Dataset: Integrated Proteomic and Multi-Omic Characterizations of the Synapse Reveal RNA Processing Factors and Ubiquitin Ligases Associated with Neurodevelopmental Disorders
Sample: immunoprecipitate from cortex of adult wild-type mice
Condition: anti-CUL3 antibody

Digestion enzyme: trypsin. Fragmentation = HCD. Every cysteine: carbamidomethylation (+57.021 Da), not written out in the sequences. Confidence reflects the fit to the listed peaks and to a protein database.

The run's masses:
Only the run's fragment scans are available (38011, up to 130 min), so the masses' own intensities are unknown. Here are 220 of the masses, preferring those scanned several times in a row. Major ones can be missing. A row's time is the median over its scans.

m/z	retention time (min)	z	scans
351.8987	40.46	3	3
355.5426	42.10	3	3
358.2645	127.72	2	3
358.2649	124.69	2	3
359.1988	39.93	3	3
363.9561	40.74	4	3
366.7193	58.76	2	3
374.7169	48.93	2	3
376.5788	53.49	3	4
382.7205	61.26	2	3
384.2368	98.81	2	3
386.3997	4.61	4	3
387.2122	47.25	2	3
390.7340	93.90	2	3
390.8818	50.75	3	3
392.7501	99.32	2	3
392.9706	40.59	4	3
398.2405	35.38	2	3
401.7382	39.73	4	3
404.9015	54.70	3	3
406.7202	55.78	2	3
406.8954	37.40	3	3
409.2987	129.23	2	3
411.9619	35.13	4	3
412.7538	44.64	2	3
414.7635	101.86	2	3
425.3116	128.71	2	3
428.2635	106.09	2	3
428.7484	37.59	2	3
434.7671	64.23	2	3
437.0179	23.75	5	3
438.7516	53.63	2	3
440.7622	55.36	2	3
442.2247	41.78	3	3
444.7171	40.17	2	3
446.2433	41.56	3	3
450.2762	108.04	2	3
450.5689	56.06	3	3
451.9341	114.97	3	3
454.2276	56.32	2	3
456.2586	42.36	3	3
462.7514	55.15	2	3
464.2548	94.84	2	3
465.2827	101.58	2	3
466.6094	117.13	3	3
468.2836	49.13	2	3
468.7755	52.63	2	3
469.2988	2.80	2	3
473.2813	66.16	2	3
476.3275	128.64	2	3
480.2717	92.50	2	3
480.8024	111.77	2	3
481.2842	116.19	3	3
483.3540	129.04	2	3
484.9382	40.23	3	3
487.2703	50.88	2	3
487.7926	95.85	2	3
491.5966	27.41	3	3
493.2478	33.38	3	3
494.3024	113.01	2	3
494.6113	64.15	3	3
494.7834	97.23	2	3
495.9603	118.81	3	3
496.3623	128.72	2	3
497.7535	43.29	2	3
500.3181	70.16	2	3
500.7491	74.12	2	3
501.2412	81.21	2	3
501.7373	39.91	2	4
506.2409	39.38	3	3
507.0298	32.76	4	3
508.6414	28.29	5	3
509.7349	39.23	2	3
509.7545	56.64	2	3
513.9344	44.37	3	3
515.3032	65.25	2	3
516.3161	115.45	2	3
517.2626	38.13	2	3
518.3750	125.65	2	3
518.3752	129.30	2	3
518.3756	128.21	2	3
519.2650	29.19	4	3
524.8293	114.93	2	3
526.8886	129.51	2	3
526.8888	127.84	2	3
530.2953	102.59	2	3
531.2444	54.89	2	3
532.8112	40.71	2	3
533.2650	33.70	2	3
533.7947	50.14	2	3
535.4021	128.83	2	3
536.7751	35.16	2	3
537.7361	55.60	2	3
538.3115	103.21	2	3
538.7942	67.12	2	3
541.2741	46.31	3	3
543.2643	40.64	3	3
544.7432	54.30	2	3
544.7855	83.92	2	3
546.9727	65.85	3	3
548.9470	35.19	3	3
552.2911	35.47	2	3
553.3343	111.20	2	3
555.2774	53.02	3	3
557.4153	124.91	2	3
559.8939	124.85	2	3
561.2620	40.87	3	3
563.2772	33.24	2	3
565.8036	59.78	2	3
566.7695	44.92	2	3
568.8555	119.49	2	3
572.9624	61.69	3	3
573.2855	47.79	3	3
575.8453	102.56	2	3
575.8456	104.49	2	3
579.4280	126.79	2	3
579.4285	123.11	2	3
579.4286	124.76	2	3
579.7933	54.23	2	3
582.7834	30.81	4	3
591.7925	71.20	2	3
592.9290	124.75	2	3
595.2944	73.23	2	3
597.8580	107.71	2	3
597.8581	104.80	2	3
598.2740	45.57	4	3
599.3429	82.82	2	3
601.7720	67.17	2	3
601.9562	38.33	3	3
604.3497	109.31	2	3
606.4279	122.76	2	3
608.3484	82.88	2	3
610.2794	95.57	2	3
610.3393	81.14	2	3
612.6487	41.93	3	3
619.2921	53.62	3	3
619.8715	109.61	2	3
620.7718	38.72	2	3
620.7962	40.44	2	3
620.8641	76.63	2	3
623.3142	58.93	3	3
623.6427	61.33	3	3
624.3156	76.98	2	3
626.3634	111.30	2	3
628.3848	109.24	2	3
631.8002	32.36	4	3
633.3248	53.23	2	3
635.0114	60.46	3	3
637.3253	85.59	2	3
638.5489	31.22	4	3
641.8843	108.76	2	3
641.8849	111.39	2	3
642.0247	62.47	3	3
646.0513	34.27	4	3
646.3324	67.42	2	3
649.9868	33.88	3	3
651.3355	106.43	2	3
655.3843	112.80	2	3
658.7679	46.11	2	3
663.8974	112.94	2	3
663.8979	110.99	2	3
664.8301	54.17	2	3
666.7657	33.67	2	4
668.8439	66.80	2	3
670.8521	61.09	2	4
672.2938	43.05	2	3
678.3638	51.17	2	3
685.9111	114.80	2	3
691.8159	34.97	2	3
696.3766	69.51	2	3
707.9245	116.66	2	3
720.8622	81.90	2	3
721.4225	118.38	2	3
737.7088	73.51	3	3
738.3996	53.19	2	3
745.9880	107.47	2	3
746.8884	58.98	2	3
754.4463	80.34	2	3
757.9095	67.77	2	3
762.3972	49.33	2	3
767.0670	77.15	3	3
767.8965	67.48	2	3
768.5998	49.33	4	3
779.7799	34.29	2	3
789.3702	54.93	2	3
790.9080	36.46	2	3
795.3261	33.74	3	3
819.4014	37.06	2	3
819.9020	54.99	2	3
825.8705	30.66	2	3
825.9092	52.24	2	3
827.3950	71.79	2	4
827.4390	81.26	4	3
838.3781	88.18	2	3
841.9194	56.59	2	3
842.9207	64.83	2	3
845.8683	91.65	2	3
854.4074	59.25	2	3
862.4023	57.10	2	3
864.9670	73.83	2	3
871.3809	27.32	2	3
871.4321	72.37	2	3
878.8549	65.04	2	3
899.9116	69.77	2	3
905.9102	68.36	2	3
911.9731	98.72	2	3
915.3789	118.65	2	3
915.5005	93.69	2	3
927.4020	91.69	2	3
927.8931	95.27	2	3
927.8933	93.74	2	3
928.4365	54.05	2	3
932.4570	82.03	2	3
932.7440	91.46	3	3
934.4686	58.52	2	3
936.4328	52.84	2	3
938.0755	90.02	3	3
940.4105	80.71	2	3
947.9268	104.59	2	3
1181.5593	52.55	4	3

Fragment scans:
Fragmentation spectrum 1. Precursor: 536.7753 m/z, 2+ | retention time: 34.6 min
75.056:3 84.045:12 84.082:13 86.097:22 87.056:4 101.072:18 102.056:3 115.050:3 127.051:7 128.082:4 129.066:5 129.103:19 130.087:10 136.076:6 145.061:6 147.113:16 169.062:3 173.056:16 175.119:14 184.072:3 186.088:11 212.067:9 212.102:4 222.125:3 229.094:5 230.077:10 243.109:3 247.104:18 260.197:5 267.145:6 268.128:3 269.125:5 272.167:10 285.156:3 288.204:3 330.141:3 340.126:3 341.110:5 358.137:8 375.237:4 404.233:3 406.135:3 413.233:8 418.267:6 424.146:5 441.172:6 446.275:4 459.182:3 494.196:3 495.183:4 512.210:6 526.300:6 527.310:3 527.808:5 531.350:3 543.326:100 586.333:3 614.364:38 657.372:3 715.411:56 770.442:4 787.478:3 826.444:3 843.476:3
Peaks accounted for: 84.045 is immonium Q-NH3; 86.097 is immonium L/I; 87.056 is internal GG-CO; 101.072 is immonium Q; 115.050 is internal GG; 145.061 is a2; 173.056 is b2; 175.119 is y1; 186.088 is internal GQ; 212.067 is b3-H2O; 230.077 is b3; 243.109 is internal GGQ; 272.167 is y5^2+; 288.204 is y2; 330.141 is a4; 340.126 is b4-H2O; 341.110 is b4-NH3; 358.137 is b4; 375.237 is y3; 413.233 is y8-H2O^2+; 441.172 is b5-H2O; 446.275 is y4; 459.182 is b5; 512.210 is b6-H2O; 526.300 is y5-NH3; 543.326 is y5; 614.364 is y6; 715.411 is y7; 826.444 is y8-NH3; 843.476 is y8
Plausible peptides:
  DGGQTAPASIR (0.99)
Protein: Gelsolin (Gsn, P13020)

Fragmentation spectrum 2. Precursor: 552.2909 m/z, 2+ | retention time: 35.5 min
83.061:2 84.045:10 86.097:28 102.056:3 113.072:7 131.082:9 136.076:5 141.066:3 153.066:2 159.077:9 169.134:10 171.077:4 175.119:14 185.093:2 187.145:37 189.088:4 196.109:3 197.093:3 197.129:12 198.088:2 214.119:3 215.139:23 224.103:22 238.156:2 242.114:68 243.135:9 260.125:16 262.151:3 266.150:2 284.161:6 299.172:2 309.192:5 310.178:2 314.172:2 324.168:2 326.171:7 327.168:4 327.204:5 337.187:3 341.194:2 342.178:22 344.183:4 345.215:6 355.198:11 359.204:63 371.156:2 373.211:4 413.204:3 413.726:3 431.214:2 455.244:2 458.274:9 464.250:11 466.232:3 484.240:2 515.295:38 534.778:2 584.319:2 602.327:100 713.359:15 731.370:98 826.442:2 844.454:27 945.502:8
Peaks accounted for: 84.045 is immonium E-H2O; 86.097 is immonium L/I; 102.056 is immonium E; 131.082 is a2; 141.066 is b2-H2O; 159.077 is b2; 169.134 is internal VP-CO; 171.077 is internal ST-H2O; 175.119 is y1; 185.093 is internal PS; 187.145 is internal TL-CO; 189.088 is internal ST; 197.129 is internal VP; 215.139 is internal TL; 242.114 is b3-H2O; 243.135 is internal LE; 260.125 is b3; 262.151 is y2; 266.150 is internal VPS-H2O; 284.161 is internal VPS; 326.171 is internal TLE-H2O; 341.194 is y3-H2O; 342.178 is y3-NH3; 344.183 is internal TLE; 345.215 is a4; 355.198 is b4-H2O; 359.204 is y3; 373.211 is b4; 413.726 is y8-H2O^2+; 431.214 is internal STLE; 458.274 is y4; 464.250 is y9-H2O^2+; 484.240 is b5-H2O; 515.295 is y5; 584.319 is y6-H2O; 602.327 is y6; 713.359 is y7-H2O; 731.370 is y7; 826.442 is y8-H2O; 844.454 is y8; 945.502 is y9
Plausible peptides:
  ASTLESGVPSR (0.99)

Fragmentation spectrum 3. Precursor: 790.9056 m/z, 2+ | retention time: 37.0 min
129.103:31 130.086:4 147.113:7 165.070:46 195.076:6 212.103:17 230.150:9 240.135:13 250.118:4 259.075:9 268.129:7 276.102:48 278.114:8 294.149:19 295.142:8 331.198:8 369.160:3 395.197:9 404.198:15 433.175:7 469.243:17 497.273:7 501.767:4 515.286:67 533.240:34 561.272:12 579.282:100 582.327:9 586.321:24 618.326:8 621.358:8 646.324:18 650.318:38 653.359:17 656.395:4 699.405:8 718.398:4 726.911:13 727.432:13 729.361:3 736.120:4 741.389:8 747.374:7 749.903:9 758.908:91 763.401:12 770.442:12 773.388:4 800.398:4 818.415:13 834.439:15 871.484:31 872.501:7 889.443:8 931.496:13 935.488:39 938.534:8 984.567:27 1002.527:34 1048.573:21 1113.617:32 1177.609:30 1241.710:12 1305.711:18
Peaks accounted for: 129.103 is y1-H2O; 130.086 is y1-NH3; 147.113 is y1; 212.103 is b2-CH4SO; 230.150 is y2-CH4SO; 259.075 is b2-NH3; 276.102 is b2; 294.149 is y2; 331.198 is y3-CH4SO; 395.197 is y3; 404.198 is b3; 433.175 is internal PSTM[Oxidation]; 469.243 is b4-CH4SO; 501.767 is b9^2+; 515.286 is y5-CH4SO; 533.240 is b4; 561.272 is y5-H2O; 579.282 is y5; 582.327 is b5-CH4SO; 586.321 is y6-CH4SO; 618.326 is a5; 621.358 is y12-CH4SO^2+; 646.324 is b5; 650.318 is y6; 653.359 is y12^2+; 699.405 is y7-CH4SO; 729.361 is b6-H2O; 747.374 is b6; 758.908 is precursor-CH4SO^2+; 763.401 is y7; 770.442 is y8-CH4SO; 800.398 is b7-H2O; 818.415 is b7; 834.439 is y8; 871.484 is y9-CH4SO; 931.496 is b8; 935.488 is y9; 938.534 is b9-CH4SO; 1002.527 is b9; 1048.573 is y10; 1113.617 is y11-CH4SO; 1177.609 is y11; 1241.710 is y12-CH4SO; 1305.711 is y12
Plausible peptides:
  M[Oxidation]QKEITALAPSTM[Oxidation]K (0.99)
Protein: Actin, cytoplasmic 1 (Actb, P60710) (or a close relative)

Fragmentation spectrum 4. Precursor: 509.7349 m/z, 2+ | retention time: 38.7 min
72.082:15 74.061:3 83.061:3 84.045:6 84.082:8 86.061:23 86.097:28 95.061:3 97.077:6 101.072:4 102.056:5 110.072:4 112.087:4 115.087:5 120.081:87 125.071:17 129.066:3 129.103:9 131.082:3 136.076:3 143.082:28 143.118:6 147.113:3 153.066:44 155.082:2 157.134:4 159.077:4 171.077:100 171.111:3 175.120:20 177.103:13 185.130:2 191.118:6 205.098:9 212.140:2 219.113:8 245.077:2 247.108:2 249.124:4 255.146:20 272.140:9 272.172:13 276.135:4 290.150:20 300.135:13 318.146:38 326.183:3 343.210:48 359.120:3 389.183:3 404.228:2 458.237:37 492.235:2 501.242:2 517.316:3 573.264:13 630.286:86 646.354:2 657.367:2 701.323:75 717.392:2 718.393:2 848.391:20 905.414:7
Peaks accounted for: 86.097 is immonium L/I; 110.072 is immonium H; 112.087 is immonium R-NH3; 175.120 is y1; 290.150 is a3; 300.135 is b3-H2O; 318.146 is b3; 389.183 is b4; 630.286 is y5; 701.323 is y6
Plausible peptides:
  M[Oxidation]IGACHASR (0.50)
  something else (0.50)
Protein: Thyroid hormone receptor beta (Thrb, P37242) (or a close relative), if the peptide is right

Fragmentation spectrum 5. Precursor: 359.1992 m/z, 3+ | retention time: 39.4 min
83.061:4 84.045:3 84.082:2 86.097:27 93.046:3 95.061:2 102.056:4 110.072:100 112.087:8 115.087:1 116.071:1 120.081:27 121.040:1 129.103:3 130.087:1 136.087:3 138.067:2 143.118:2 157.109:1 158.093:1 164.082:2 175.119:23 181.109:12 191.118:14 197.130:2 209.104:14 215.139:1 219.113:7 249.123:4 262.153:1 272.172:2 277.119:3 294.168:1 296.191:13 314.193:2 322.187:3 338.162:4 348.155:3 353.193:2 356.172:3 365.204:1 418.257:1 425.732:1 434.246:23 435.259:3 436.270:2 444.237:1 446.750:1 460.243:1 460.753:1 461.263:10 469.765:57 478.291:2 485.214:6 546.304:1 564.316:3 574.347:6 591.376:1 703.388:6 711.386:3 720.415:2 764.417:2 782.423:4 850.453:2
Peaks accounted for: 84.045 is immonium E-H2O; 86.097 is immonium L/I; 102.056 is immonium E; 110.072 is immonium H; 112.087 is immonium R-NH3; 120.081 is immonium F; 157.109 is y1-H2O; 158.093 is y1-NH3; 175.119 is y1; 181.109 is a2; 191.118 is internal AF-CO; 209.104 is b2; 219.113 is internal AF; 249.123 is internal FE-CO; 277.119 is internal FE; 296.191 is y4^2+; 314.193 is y2-NH3; 338.162 is b3-H2O; 348.155 is internal AFE; 353.193 is precursor-H2O^3+; 356.172 is b3; 425.732 is y6-NH3^2+; 434.246 is y6^2+; 461.263 is y3-NH3; 469.765 is y7^2+; 478.291 is y3; 485.214 is b4; 546.304 is internal EIFR; 574.347 is y4-NH3; 591.376 is y4; 703.388 is y5-NH3; 720.415 is y5; 850.453 is y6-NH3
Plausible peptides:
  HAFEIFRR (0.99)
Protein: Cullin-3 (Cul3, Q9JLV5)

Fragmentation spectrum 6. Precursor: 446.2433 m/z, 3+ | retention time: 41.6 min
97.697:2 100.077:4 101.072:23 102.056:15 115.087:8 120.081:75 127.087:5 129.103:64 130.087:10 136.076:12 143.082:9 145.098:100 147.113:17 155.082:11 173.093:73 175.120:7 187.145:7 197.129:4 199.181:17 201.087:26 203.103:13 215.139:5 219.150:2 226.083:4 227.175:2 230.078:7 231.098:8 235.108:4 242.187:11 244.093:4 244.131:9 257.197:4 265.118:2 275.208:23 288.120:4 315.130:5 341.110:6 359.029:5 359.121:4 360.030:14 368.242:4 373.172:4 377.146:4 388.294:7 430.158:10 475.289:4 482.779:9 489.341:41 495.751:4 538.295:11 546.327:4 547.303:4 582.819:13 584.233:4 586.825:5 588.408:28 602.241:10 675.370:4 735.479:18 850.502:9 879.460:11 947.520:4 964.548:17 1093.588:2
Peaks accounted for: 102.056 is immonium E; 115.087 is internal AA-CO; 120.081 is immonium F; 129.103 is y1-H2O; 130.087 is y1-NH3; 143.082 is internal AA; 145.098 is a2; 147.113 is y1; 155.082 is b2-H2O; 173.093 is b2; 187.145 is internal TL-CO; 197.129 is internal TL-H2O; 201.087 is internal AE; 215.139 is internal TL; 226.083 is internal EN-H2O; 230.078 is internal ND; 242.187 is internal LK; 244.093 is internal EN; 244.131 is b3; 257.197 is y2-H2O; 275.208 is y2; 315.130 is internal AEN; 341.110 is internal END-H2O; 359.121 is internal END; 368.242 is y6^2+; 373.172 is b4; 377.146 is internal NDF; 388.294 is y3; 430.158 is internal AEND; 482.779 is y8^2+; 489.341 is y4; 538.295 is y9-H2O^2+; 547.303 is y9^2+; 582.819 is y10^2+; 584.233 is b6-H2O; 588.408 is y5; 602.241 is b6; 735.479 is y6; 850.502 is y7; 947.520 is y8-NH3; 964.548 is y8; 1093.588 is y9
Plausible peptides:
  TAAENDFVTLKK (0.99)
Protein: Keratin, type II cytoskeletal 2 epidermal (KRT2, P35908, Homo sapiens) (or a close relative), a common contaminant

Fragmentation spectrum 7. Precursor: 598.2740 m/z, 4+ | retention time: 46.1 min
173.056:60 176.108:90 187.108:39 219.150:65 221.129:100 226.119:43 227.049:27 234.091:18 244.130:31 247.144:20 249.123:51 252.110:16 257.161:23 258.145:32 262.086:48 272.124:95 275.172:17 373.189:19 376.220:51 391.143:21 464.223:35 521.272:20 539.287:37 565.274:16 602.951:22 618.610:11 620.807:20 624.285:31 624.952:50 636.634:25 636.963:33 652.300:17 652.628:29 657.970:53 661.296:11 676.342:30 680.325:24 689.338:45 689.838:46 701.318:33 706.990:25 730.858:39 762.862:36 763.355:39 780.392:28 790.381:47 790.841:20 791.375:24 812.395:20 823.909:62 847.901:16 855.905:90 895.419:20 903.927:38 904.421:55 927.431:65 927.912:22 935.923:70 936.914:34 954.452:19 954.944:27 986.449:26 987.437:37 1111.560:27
Peaks accounted for: 173.056 is b2; 187.108 is internal SV; 219.150 is internal VF-CO; 221.129 is internal FT-CO; 226.119 is y5^3+; 234.091 is internal TC-CO; 244.130 is a3; 247.144 is internal VF; 249.123 is internal FT; 252.110 is internal HN; 257.161 is y2-H2O; 258.145 is y2-NH3; 262.086 is internal TC; 272.124 is b3; 275.172 is y2; 376.220 is y3; 464.223 is y7^2+; 521.272 is y4-H2O; 539.287 is y4; 620.807 is y10^2+; 624.285 is y15^3+; 657.970 is y16^3+; 676.342 is y5; 680.325 is y11-H2O^2+; 689.338 is y11^2+; 689.838 is y11^2+ iso1; 706.990 is y17^3+; 730.858 is y12-CH4SO^2+; 762.862 is y12^2+; 780.392 is y13-CH4SO^2+; 790.381 is y6; 812.395 is y13^2+; 823.909 is y14-CH4SO^2+; 855.905 is y14^2+; 903.927 is y15-CH4SO^2+; 904.421 is y15-CH4SO^2+ iso1; 935.923 is y15^2+; 954.452 is y16-CH4SO^2+; 986.449 is y16^2+; 1111.560 is y9
Plausible peptides:
  GDVFTCSVM[Oxidation]HEALHNHYTQK (0.99)

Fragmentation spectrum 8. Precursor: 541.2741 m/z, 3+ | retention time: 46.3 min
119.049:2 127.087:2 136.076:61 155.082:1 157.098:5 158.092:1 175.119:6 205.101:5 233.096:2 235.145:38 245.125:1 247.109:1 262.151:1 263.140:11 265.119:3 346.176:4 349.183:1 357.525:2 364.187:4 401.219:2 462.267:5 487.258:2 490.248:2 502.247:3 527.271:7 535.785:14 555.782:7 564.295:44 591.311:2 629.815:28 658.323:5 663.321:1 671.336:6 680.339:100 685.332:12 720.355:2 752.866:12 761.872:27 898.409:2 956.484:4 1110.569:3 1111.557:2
Peaks accounted for: 127.087 is internal GP-CO; 136.076 is immonium Y; 155.082 is internal GP; 158.092 is y1-NH3; 175.119 is y1; 205.101 is internal TM-CO; 233.096 is internal TM; 235.145 is a2; 247.109 is internal YT-H2O; 262.151 is y2; 263.140 is b2; 265.119 is internal YT; 346.176 is b3-H2O; 349.183 is y3; 364.187 is b3; 462.267 is y4; 487.258 is y8^2+; 527.271 is y9-NH3^2+; 535.785 is y9^2+; 555.782 is y10-NH3^2+; 564.295 is y10^2+; 591.311 is y5; 629.815 is y11^2+; 671.336 is y12-H2O^2+; 680.339 is y12^2+; 720.355 is y6; 752.866 is y13-H2O^2+; 761.872 is y13^2+; 956.484 is y8-NH3
Plausible peptides:
  VYTMGPPREELSSR (0.99)

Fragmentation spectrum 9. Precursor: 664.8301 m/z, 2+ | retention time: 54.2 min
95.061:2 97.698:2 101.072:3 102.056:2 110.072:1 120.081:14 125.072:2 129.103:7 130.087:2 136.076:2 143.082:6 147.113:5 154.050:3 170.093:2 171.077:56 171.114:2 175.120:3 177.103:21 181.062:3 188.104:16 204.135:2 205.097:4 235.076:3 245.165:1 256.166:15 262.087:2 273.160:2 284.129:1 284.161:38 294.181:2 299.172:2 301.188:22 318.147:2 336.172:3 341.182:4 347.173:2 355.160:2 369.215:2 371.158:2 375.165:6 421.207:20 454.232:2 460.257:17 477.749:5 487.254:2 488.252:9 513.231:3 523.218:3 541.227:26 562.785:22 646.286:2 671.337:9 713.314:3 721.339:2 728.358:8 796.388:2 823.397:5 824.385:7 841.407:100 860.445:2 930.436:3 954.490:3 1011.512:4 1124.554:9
Peaks accounted for: 102.056 is immonium E; 120.081 is immonium F; 129.103 is y1-H2O; 130.087 is y1-NH3; 143.082 is internal P[Oxidation]G-CO; 147.113 is y1; 171.077 is internal P[Oxidation]G; 171.114 is internal GL; 177.103 is a2; 204.135 is y2; 205.097 is b2; 284.161 is y3-NH3; 301.188 is y3; 318.147 is b3; 336.172 is y7^2+; 341.182 is internal GLP[Oxidation]G; 347.173 is a4; 355.160 is internal P[Oxidation]GPS; 371.158 is internal PSGE; 375.165 is b4; 421.207 is y9^2+; 454.232 is internal P[Oxidation]GLP[Oxidation]G; 460.257 is a5; 477.749 is y10^2+; 487.254 is y5; 488.252 is b5; 541.227 is internal P[Oxidation]GPSGE; 562.785 is y12^2+; 671.337 is y7; 728.358 is y8; 823.397 is y9-H2O; 841.407 is y9; 954.490 is y10; 1011.512 is y11; 1124.554 is y12
Plausible peptides:
  GFP[Oxidation]GLP[Oxidation]GPSGEPGK (0.90)
Protein: Collagen alpha-1(I) chain (Col1a1, P11087) (or a close relative)

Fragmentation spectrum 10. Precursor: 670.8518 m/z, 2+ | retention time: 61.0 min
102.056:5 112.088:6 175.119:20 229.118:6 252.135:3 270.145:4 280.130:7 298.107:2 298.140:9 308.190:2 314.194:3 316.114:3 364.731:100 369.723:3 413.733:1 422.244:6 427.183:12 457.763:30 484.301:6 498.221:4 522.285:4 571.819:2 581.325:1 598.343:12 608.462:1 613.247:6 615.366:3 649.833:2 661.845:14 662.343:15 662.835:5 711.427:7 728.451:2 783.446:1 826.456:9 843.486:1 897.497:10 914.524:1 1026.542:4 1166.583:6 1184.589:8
Peaks accounted for: 102.056 is immonium E; 112.088 is immonium R-NH3; 175.119 is y1; 229.118 is internal VE; 270.145 is a3; 280.130 is b3-H2O; 298.107 is internal EAD-H2O; 298.140 is b3; 314.194 is y2-NH3; 316.114 is internal EAD; 364.731 is y6^2+; 413.733 is y7-NH3^2+; 422.244 is y7^2+; 427.183 is b4; 457.763 is y8^2+; 484.301 is y4-NH3; 498.221 is b5; 522.285 is y9^2+; 571.819 is y10^2+; 598.343 is y5-NH3; 613.247 is b6; 615.366 is y5; 661.845 is precursor-H2O^2+; 662.343 is precursor-NH3^2+; 711.427 is y6-NH3; 728.451 is y6; 826.456 is y7-NH3; 843.486 is y7; 897.497 is y8-NH3; 914.524 is y8; 1026.542 is y9-NH3; 1166.583 is b11
Plausible peptides:
  [Gln->pyro-Glu]-QSVEADINGLRR (0.99)
Protein: Keratin, type I cytoskeletal 10 (KRT10, P13645, Homo sapiens) (or a close relative), a common contaminant

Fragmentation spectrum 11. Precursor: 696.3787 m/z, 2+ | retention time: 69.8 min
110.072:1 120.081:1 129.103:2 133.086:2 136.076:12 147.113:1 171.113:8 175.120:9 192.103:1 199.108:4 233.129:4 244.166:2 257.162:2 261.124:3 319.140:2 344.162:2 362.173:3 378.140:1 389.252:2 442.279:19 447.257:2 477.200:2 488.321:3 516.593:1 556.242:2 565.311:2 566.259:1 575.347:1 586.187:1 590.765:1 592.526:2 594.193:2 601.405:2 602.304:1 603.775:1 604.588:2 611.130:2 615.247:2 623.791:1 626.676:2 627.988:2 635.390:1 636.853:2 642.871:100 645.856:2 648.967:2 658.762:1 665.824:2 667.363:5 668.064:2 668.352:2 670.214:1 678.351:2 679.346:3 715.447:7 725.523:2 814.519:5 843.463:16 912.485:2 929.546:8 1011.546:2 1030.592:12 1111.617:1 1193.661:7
Peaks accounted for: 136.076 is immonium Y; 171.113 is a2; 175.120 is y1; 199.108 is b2; 344.162 is b3-H2O; 362.173 is b3; 389.252 is y3; 477.200 is internal PYTD; 488.321 is y4; 601.405 is y5; 636.853 is y11-H2O^2+; 645.856 is y11^2+; 715.447 is y6; 814.519 is y7; 929.546 is y8; 1030.592 is y9; 1193.661 is y10
Plausible peptides:
  TPYTDVNIVTIR (0.90)
Protein: Isocitrate dehydrogenase [NAD] subunit alpha, mitochondrial (Idh3a, Q9D6R2)

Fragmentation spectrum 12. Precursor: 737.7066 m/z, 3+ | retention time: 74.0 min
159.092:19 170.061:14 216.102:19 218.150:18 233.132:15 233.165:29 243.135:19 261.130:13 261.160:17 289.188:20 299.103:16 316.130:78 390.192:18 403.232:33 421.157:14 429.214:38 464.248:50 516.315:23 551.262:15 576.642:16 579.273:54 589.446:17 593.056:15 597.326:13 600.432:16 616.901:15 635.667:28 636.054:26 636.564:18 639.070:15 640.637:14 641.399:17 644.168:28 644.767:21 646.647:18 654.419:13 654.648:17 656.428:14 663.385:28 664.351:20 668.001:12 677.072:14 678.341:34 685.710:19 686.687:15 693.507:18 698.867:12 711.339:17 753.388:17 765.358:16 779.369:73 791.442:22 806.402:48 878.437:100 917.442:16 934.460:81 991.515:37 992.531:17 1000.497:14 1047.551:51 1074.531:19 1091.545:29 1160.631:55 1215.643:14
Peaks accounted for: 218.150 is y2; 289.188 is y3; 390.192 is b7^2+; 403.232 is y4; 516.315 is y5; 551.262 is b5; 663.385 is y6; 664.351 is b6; 779.369 is b7; 791.442 is y7; 878.437 is b8; 991.515 is b9; 1074.531 is y10-NH3; 1091.545 is y10
Plausible peptides:
  LGEHNIDVLEGNEQFINAAK (0.99)
Protein: Trypsin (P00761, Sus scrofa), a common contaminant

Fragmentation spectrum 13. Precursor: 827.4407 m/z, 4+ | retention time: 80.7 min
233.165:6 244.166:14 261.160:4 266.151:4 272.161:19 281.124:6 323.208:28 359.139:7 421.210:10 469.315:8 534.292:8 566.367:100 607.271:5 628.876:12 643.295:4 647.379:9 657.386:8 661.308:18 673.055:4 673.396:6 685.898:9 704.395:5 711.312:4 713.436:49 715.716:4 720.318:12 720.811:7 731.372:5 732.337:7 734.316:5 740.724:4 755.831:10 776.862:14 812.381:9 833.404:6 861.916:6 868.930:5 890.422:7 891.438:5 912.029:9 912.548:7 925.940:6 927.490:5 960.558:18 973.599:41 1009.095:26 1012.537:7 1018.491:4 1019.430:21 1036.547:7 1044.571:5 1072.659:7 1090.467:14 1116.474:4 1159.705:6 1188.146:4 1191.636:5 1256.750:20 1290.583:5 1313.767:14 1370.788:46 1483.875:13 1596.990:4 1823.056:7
Peaks accounted for: 233.165 is internal FI-CO; 244.166 is y2; 261.160 is internal FI; 272.161 is b3; 323.208 is internal PPK; 359.139 is internal PTC; 421.210 is internal PPPE; 469.315 is y4; 534.292 is internal PPPEL; 566.367 is y5; 628.876 is y11^2+; 647.379 is internal PPPELL; 657.386 is y12^2+; 673.055 is y19^3+; 673.396 is y19^3+ iso1; 685.898 is y13^2+; 713.436 is y6; 912.029 is y17^2+; 960.558 is y18^2+; 973.599 is y8; 1009.095 is y19^2+; 1012.537 is y28^3+; 1072.659 is y9; 1159.705 is y10; 1188.146 is y22^2+; 1256.750 is y11; 1290.583 is b12; 1313.767 is y12; 1370.788 is y13; 1483.875 is y14; 1823.056 is y17
Plausible peptides:
  TVAPSTCSKPTCPPPELLGGPSVFIFPPKPK (0.99)

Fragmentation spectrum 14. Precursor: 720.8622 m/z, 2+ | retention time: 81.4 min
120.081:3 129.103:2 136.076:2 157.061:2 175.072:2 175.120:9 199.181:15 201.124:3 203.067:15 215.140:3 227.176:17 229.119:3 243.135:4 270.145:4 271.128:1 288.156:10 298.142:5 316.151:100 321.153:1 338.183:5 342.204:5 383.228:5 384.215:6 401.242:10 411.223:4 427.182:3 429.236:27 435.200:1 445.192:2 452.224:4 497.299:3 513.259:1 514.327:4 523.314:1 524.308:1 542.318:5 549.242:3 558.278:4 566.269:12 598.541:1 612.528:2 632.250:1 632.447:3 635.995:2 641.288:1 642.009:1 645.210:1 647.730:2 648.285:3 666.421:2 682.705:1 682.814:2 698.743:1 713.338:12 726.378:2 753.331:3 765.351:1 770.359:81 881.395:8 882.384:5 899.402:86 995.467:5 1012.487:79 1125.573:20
Peaks accounted for: 120.081 is immonium F; 136.076 is immonium Y; 175.072 is a2; 175.120 is y1; 199.181 is internal LL-CO; 201.124 is internal DL-CO; 203.067 is b2; 215.140 is internal LE-CO; 227.176 is internal LL; 229.119 is internal DL; 243.135 is internal LE; 288.156 is a3; 298.142 is b3-H2O; 316.151 is b3; 321.153 is y2-NH3; 338.183 is y2; 342.204 is internal DLL; 401.242 is a4; 411.223 is b4-H2O; 429.236 is b4; 435.200 is y3-NH3; 452.224 is y3; 514.327 is a5; 524.308 is b5-H2O; 542.318 is b5; 549.242 is y4-NH3; 566.269 is y4; 713.338 is y5; 753.331 is y6-NH3; 770.359 is y6; 881.395 is y7-H2O; 882.384 is y7-NH3; 899.402 is y7; 995.467 is y8-NH3; 1012.487 is y8; 1125.573 is y9
Plausible peptides:
  SDLLLEGFNNYR (0.99)
Protein: Myosin-10 (Myh10, Q61879)

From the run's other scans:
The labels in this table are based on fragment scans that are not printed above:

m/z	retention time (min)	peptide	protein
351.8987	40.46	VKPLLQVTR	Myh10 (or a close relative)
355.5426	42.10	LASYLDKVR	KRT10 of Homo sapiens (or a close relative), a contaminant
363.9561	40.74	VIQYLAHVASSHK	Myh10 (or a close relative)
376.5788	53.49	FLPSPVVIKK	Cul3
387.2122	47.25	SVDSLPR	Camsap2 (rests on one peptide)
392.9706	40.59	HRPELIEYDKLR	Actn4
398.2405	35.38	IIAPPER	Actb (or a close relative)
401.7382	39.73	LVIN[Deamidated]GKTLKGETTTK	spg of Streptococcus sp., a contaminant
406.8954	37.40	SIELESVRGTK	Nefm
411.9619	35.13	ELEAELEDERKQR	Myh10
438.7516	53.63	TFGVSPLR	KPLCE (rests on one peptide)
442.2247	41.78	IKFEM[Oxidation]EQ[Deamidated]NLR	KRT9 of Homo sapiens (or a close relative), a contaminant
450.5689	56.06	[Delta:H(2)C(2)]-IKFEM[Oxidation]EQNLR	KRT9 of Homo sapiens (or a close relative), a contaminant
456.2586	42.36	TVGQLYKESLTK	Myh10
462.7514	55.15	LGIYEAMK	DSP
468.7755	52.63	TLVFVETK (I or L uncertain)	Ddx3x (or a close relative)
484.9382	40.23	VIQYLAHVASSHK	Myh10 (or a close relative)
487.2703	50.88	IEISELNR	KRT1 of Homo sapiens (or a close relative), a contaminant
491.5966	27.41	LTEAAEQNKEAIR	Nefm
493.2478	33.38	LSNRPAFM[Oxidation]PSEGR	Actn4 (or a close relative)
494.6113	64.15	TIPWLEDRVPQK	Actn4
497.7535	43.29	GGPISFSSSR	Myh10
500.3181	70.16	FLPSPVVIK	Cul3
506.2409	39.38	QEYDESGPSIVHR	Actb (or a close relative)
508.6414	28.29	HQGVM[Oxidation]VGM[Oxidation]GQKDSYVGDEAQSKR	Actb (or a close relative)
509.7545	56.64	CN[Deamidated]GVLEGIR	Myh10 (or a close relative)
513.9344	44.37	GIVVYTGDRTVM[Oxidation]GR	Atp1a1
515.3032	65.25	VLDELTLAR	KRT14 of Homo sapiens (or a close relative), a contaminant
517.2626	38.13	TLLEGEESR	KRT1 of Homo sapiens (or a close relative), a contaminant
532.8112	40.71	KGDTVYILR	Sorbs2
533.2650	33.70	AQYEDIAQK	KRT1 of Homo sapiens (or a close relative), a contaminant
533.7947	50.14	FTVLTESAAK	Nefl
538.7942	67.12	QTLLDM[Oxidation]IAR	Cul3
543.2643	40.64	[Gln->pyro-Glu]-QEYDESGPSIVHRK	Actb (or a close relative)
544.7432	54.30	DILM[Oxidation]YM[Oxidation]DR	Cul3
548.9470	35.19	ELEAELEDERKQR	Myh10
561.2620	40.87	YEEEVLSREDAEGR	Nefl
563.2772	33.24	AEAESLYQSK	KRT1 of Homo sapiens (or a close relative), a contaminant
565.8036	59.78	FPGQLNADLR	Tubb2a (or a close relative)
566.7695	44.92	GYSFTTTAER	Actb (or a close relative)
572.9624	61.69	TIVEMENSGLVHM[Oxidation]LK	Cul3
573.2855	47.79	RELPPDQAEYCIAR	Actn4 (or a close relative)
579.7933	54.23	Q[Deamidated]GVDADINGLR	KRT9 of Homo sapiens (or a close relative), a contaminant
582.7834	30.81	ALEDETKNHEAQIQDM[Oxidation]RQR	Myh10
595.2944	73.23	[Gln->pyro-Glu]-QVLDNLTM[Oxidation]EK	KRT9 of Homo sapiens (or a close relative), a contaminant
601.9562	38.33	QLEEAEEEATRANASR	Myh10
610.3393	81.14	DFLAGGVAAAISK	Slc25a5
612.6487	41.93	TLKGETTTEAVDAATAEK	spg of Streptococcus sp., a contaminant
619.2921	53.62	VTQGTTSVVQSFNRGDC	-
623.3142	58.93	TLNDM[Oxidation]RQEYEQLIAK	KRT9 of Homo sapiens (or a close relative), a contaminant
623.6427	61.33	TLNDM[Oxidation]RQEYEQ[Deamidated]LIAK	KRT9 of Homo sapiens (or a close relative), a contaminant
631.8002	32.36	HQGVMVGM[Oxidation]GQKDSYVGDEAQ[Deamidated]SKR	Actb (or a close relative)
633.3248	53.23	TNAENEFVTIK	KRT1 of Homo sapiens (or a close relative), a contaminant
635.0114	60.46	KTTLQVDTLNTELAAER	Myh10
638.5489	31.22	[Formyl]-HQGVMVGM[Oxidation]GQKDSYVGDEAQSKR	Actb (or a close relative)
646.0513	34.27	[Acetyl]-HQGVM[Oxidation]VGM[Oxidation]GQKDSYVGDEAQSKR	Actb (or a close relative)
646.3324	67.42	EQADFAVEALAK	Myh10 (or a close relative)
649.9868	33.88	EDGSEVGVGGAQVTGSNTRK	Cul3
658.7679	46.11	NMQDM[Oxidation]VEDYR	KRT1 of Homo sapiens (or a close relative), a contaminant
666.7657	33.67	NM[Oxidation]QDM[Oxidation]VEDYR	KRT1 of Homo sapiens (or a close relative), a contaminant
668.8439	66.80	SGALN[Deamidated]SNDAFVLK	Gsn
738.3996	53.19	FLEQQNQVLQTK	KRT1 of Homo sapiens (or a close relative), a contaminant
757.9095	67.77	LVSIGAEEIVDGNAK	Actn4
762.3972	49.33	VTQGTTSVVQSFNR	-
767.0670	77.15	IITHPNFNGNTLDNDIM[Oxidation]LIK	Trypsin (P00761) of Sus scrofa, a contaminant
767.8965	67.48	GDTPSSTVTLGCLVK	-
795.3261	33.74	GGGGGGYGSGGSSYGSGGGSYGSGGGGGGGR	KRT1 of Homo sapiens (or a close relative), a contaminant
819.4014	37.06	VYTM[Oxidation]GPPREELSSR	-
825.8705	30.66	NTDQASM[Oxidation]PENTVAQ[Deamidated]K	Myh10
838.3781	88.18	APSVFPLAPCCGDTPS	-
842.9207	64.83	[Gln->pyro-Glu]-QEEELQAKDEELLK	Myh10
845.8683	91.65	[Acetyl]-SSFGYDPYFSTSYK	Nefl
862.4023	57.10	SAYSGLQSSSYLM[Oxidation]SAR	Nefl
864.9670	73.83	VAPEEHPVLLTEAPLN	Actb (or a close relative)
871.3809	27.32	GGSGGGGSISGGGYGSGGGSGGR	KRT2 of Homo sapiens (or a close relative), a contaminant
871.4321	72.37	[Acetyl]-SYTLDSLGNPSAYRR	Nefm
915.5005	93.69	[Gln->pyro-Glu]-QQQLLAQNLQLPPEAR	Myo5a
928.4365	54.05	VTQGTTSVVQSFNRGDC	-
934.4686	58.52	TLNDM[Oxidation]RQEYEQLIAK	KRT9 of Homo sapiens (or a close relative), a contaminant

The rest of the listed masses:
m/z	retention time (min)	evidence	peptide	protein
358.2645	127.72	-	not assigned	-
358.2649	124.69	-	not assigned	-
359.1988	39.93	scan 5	HAFEIFRR	Cul3
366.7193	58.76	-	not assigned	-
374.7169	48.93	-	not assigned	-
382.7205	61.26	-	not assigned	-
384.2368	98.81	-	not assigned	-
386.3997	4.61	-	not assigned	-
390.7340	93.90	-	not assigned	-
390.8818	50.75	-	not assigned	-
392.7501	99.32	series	likely an ethoxylated polymer, one of a series with steps of C2H4O	-
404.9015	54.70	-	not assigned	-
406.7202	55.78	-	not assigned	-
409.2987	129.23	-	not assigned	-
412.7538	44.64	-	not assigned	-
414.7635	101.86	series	likely an ethoxylated polymer, one of a series with steps of C2H4O	-
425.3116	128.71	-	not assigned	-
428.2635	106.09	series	likely an ethoxylated polymer, one of a series with steps of C2H4O	-
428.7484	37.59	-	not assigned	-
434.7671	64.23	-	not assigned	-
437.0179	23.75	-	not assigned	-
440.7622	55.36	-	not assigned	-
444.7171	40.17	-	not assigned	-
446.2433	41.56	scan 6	TAAENDFVTLKK	KRT2 of Homo sapiens (or a close relative), a contaminant
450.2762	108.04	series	likely an ethoxylated polymer, one of a series with steps of C2H4O	-
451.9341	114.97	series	likely an ethoxylated polymer, one of a series with steps of C2H4O	-
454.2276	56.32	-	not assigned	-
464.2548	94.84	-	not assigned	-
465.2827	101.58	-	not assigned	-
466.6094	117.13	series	likely an ethoxylated polymer, one of a series with steps of C2H4O	-
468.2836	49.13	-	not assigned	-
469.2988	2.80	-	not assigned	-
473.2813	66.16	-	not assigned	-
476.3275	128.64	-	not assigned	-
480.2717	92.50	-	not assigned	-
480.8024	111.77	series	likely an ethoxylated polymer, one of a series with steps of C2H4O	-
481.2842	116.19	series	likely an ethoxylated polymer, one of a series with steps of C2H4O	-
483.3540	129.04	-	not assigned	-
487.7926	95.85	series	likely an ethoxylated polymer, one of a series with steps of C2H4O	-
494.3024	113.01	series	likely an ethoxylated polymer, one of a series with steps of C2H4O	-
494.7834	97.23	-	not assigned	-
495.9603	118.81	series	likely an ethoxylated polymer, one of a series with steps of C2H4O	-
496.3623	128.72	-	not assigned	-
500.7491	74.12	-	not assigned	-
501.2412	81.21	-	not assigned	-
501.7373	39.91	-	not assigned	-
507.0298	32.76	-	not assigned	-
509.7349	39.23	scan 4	M[Oxidation]IGACHASR (uncertain)	Thrb (or a close relative), if the peptide is right
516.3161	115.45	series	likely an ethoxylated polymer, one of a series with steps of C2H4O	-
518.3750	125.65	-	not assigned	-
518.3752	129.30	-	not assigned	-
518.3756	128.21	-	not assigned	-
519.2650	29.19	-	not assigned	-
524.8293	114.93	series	likely an ethoxylated polymer, one of a series with steps of C2H4O	-
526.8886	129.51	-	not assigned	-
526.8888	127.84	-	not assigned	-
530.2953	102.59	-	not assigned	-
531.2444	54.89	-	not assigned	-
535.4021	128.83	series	likely an ethoxylated polymer, one of a series with steps of C2H4O	-
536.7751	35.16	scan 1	DGGQTAPASIR	Gsn
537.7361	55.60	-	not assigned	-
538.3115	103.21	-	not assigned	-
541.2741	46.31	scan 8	VYTMGPPREELSSR	-
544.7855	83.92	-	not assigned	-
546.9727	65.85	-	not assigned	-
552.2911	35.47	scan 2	ASTLESGVPSR	-
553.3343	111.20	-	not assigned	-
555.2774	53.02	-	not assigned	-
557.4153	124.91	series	likely an ethoxylated polymer, one of a series with steps of C2H4O	-
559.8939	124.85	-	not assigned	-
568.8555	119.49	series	likely an ethoxylated polymer, one of a series with steps of C2H4O	-
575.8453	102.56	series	likely an ethoxylated polymer, one of a series with steps of C2H4O	-
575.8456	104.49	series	likely an ethoxylated polymer, one of a series with steps of C2H4O	-
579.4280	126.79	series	likely an ethoxylated polymer, one of a series with steps of C2H4O	-
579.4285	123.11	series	likely an ethoxylated polymer, one of a series with steps of C2H4O	-
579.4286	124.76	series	likely an ethoxylated polymer, one of a series with steps of C2H4O	-
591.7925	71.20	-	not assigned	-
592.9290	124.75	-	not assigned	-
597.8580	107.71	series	likely an ethoxylated polymer, one of a series with steps of C2H4O	-
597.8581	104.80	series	likely an ethoxylated polymer, one of a series with steps of C2H4O	-
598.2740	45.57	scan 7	GDVFTCSVM[Oxidation]HEALHNHYTQK	-
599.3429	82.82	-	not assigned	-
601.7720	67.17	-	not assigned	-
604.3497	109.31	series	likely an ethoxylated polymer, one of a series with steps of C2H4O	-
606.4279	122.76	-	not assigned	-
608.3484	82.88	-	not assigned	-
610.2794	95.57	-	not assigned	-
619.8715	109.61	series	likely an ethoxylated polymer, one of a series with steps of C2H4O	-
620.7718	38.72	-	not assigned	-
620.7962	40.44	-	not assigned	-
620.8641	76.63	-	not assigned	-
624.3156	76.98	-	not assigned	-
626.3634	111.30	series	likely an ethoxylated polymer, one of a series with steps of C2H4O	-
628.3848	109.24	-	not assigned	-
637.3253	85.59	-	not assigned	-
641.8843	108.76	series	likely an ethoxylated polymer, one of a series with steps of C2H4O	-
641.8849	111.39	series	likely an ethoxylated polymer, one of a series with steps of C2H4O	-
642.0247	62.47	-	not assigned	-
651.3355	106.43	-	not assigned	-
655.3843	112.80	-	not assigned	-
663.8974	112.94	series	likely an ethoxylated polymer, one of a series with steps of C2H4O	-
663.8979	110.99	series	likely an ethoxylated polymer, one of a series with steps of C2H4O	-
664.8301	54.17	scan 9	GFP[Oxidation]GLP[Oxidation]GPSGEPGK	Col1a1 (or a close relative)
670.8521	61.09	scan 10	[Gln->pyro-Glu]-QSVEADINGLRR	KRT10 of Homo sapiens (or a close relative), a contaminant
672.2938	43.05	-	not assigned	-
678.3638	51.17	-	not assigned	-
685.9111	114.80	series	likely an ethoxylated polymer, one of a series with steps of C2H4O	-
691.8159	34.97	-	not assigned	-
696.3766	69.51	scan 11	TPYTDVNIVTIR	Idh3a
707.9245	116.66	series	likely an ethoxylated polymer, one of a series with steps of C2H4O	-
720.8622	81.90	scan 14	SDLLLEGFNNYR	Myh10
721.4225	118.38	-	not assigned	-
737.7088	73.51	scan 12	LGEHNIDVLEGNEQFINAAK	Trypsin (P00761) of Sus scrofa, a contaminant
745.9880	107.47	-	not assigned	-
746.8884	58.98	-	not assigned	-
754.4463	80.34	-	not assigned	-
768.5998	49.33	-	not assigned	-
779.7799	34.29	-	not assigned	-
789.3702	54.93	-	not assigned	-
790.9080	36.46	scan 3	M[Oxidation]QKEITALAPSTM[Oxidation]K	Actb (or a close relative)
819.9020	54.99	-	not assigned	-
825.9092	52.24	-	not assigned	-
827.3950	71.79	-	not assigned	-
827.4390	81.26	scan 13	TVAPSTCSKPTCPPPELLGGPSVFIFPPKPK	-
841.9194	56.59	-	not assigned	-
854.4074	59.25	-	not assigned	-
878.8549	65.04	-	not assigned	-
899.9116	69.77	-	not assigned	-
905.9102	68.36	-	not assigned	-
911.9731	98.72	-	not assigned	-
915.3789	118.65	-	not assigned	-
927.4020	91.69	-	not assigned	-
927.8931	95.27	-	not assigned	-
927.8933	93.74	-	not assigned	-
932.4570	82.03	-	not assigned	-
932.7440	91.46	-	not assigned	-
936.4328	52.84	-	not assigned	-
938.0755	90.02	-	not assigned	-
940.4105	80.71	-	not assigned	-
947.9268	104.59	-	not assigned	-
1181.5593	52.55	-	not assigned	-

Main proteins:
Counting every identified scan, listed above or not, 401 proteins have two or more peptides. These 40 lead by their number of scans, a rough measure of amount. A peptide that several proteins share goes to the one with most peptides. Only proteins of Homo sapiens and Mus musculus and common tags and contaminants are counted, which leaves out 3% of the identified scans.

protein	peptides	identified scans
Myosin-10 (Myh10, Q61879)	214	594
Actin, cytoplasmic 1 (Actb, P60710)	64	408
Alpha-actinin-4 (Actn4, P57780)	88	278
Keratin, type II cytoskeletal 1 (KRT1, P04264, Homo sapiens), a common contaminant	69	258
Cullin-3 (Cul3, Q9JLV5)	75	220
Unconventional myosin-Va (Myo5a, Q99104)	111	217
Myosin-9 (Myh9, Q8VDD5)	110	195
Plectin (Plec, Q9QXS1)	164	189
Keratin, type I cytoskeletal 9 (KRT9, P35527, Homo sapiens), a common contaminant	47	173
Trypsin (P00761, Sus scrofa), a common contaminant	12	119
Neurofilament medium polypeptide (Nefm, P08553)	50	113
Keratin, type I cytoskeletal 10 (KRT10, P13645, Homo sapiens), a common contaminant	42	104
Neurofilament light polypeptide (Nefl, P08551)	41	96
Myosin phosphatase Rho-interacting protein (Mprip, Q5SWZ5)	75	92
Desmoplakin (DSP, P15924, Homo sapiens)	60	72
Alpha-actinin-1 (Actn1, Q7TPR4)	30	60
Gelsolin (Gsn, P13020)	29	60
Spectrin beta chain, non-erythrocytic 1 (Sptbn1, Q62261)	52	58
Keratin, type II cytoskeletal 2 epidermal (KRT2, P35908, Homo sapiens), a common contaminant	30	58
Keratin, type I cytoskeletal 14 (KRT14, P02533, Homo sapiens), a common contaminant	29	54
Neurofilament heavy polypeptide (Nefh, P19246)	32	48
Immunoglobulin G-binding protein G (spg, P06654, Streptococcus sp.), a common contaminant	17	47
Albumin (ALB, P02769, Bos taurus), a common contaminant	35	45
Spectrin alpha chain, non-erythrocytic 1 (Sptan1, P16546)	42	44
Spectrin beta chain (Sptbn2, Q68FG2)	37	41
Clathrin heavy chain 1 (Cltc, Q68FD5)	35	41
Sodium/potassium-transporting ATPase subunit alpha-3 (Atp1a3, Q6PIC6)	27	37
Alpha-internexin (Ina, P46660)	22	37
Glyceraldehyde-3-phosphate dehydrogenase (Gapdh, P16858)	16	35
Hexokinase-1 (Hk1, P17710)	25	31
Keratin, type I cytoskeletal 16 (KRT16, P08779, Homo sapiens), a common contaminant	17	30
Heat shock cognate 71 kDa protein (Hspa8, P63017)	19	29
Tropomodulin-2 (Tmod2, Q9JKK7)	18	28
Keratin, type II cytoskeletal 5 (KRT5, P13647, Homo sapiens), a common contaminant	18	28
Junction plakoglobin (Jup, Q02257)	20	26
Actin-related protein 3B (Actr3b, Q641P0)	18	26
Keratin, type II cytoskeletal 6B (KRT6B, P04259, Homo sapiens), a common contaminant	20	25
Isoform 4 of Myelin basic protein (Mbp, P04370-4) (or a close relative)	12	25
Myelin proteolipid protein (Plp1, P60202)	8	25
Ras/Rap GTPase-activating protein SynGAP (Syngap1, F6SEU4)	20	23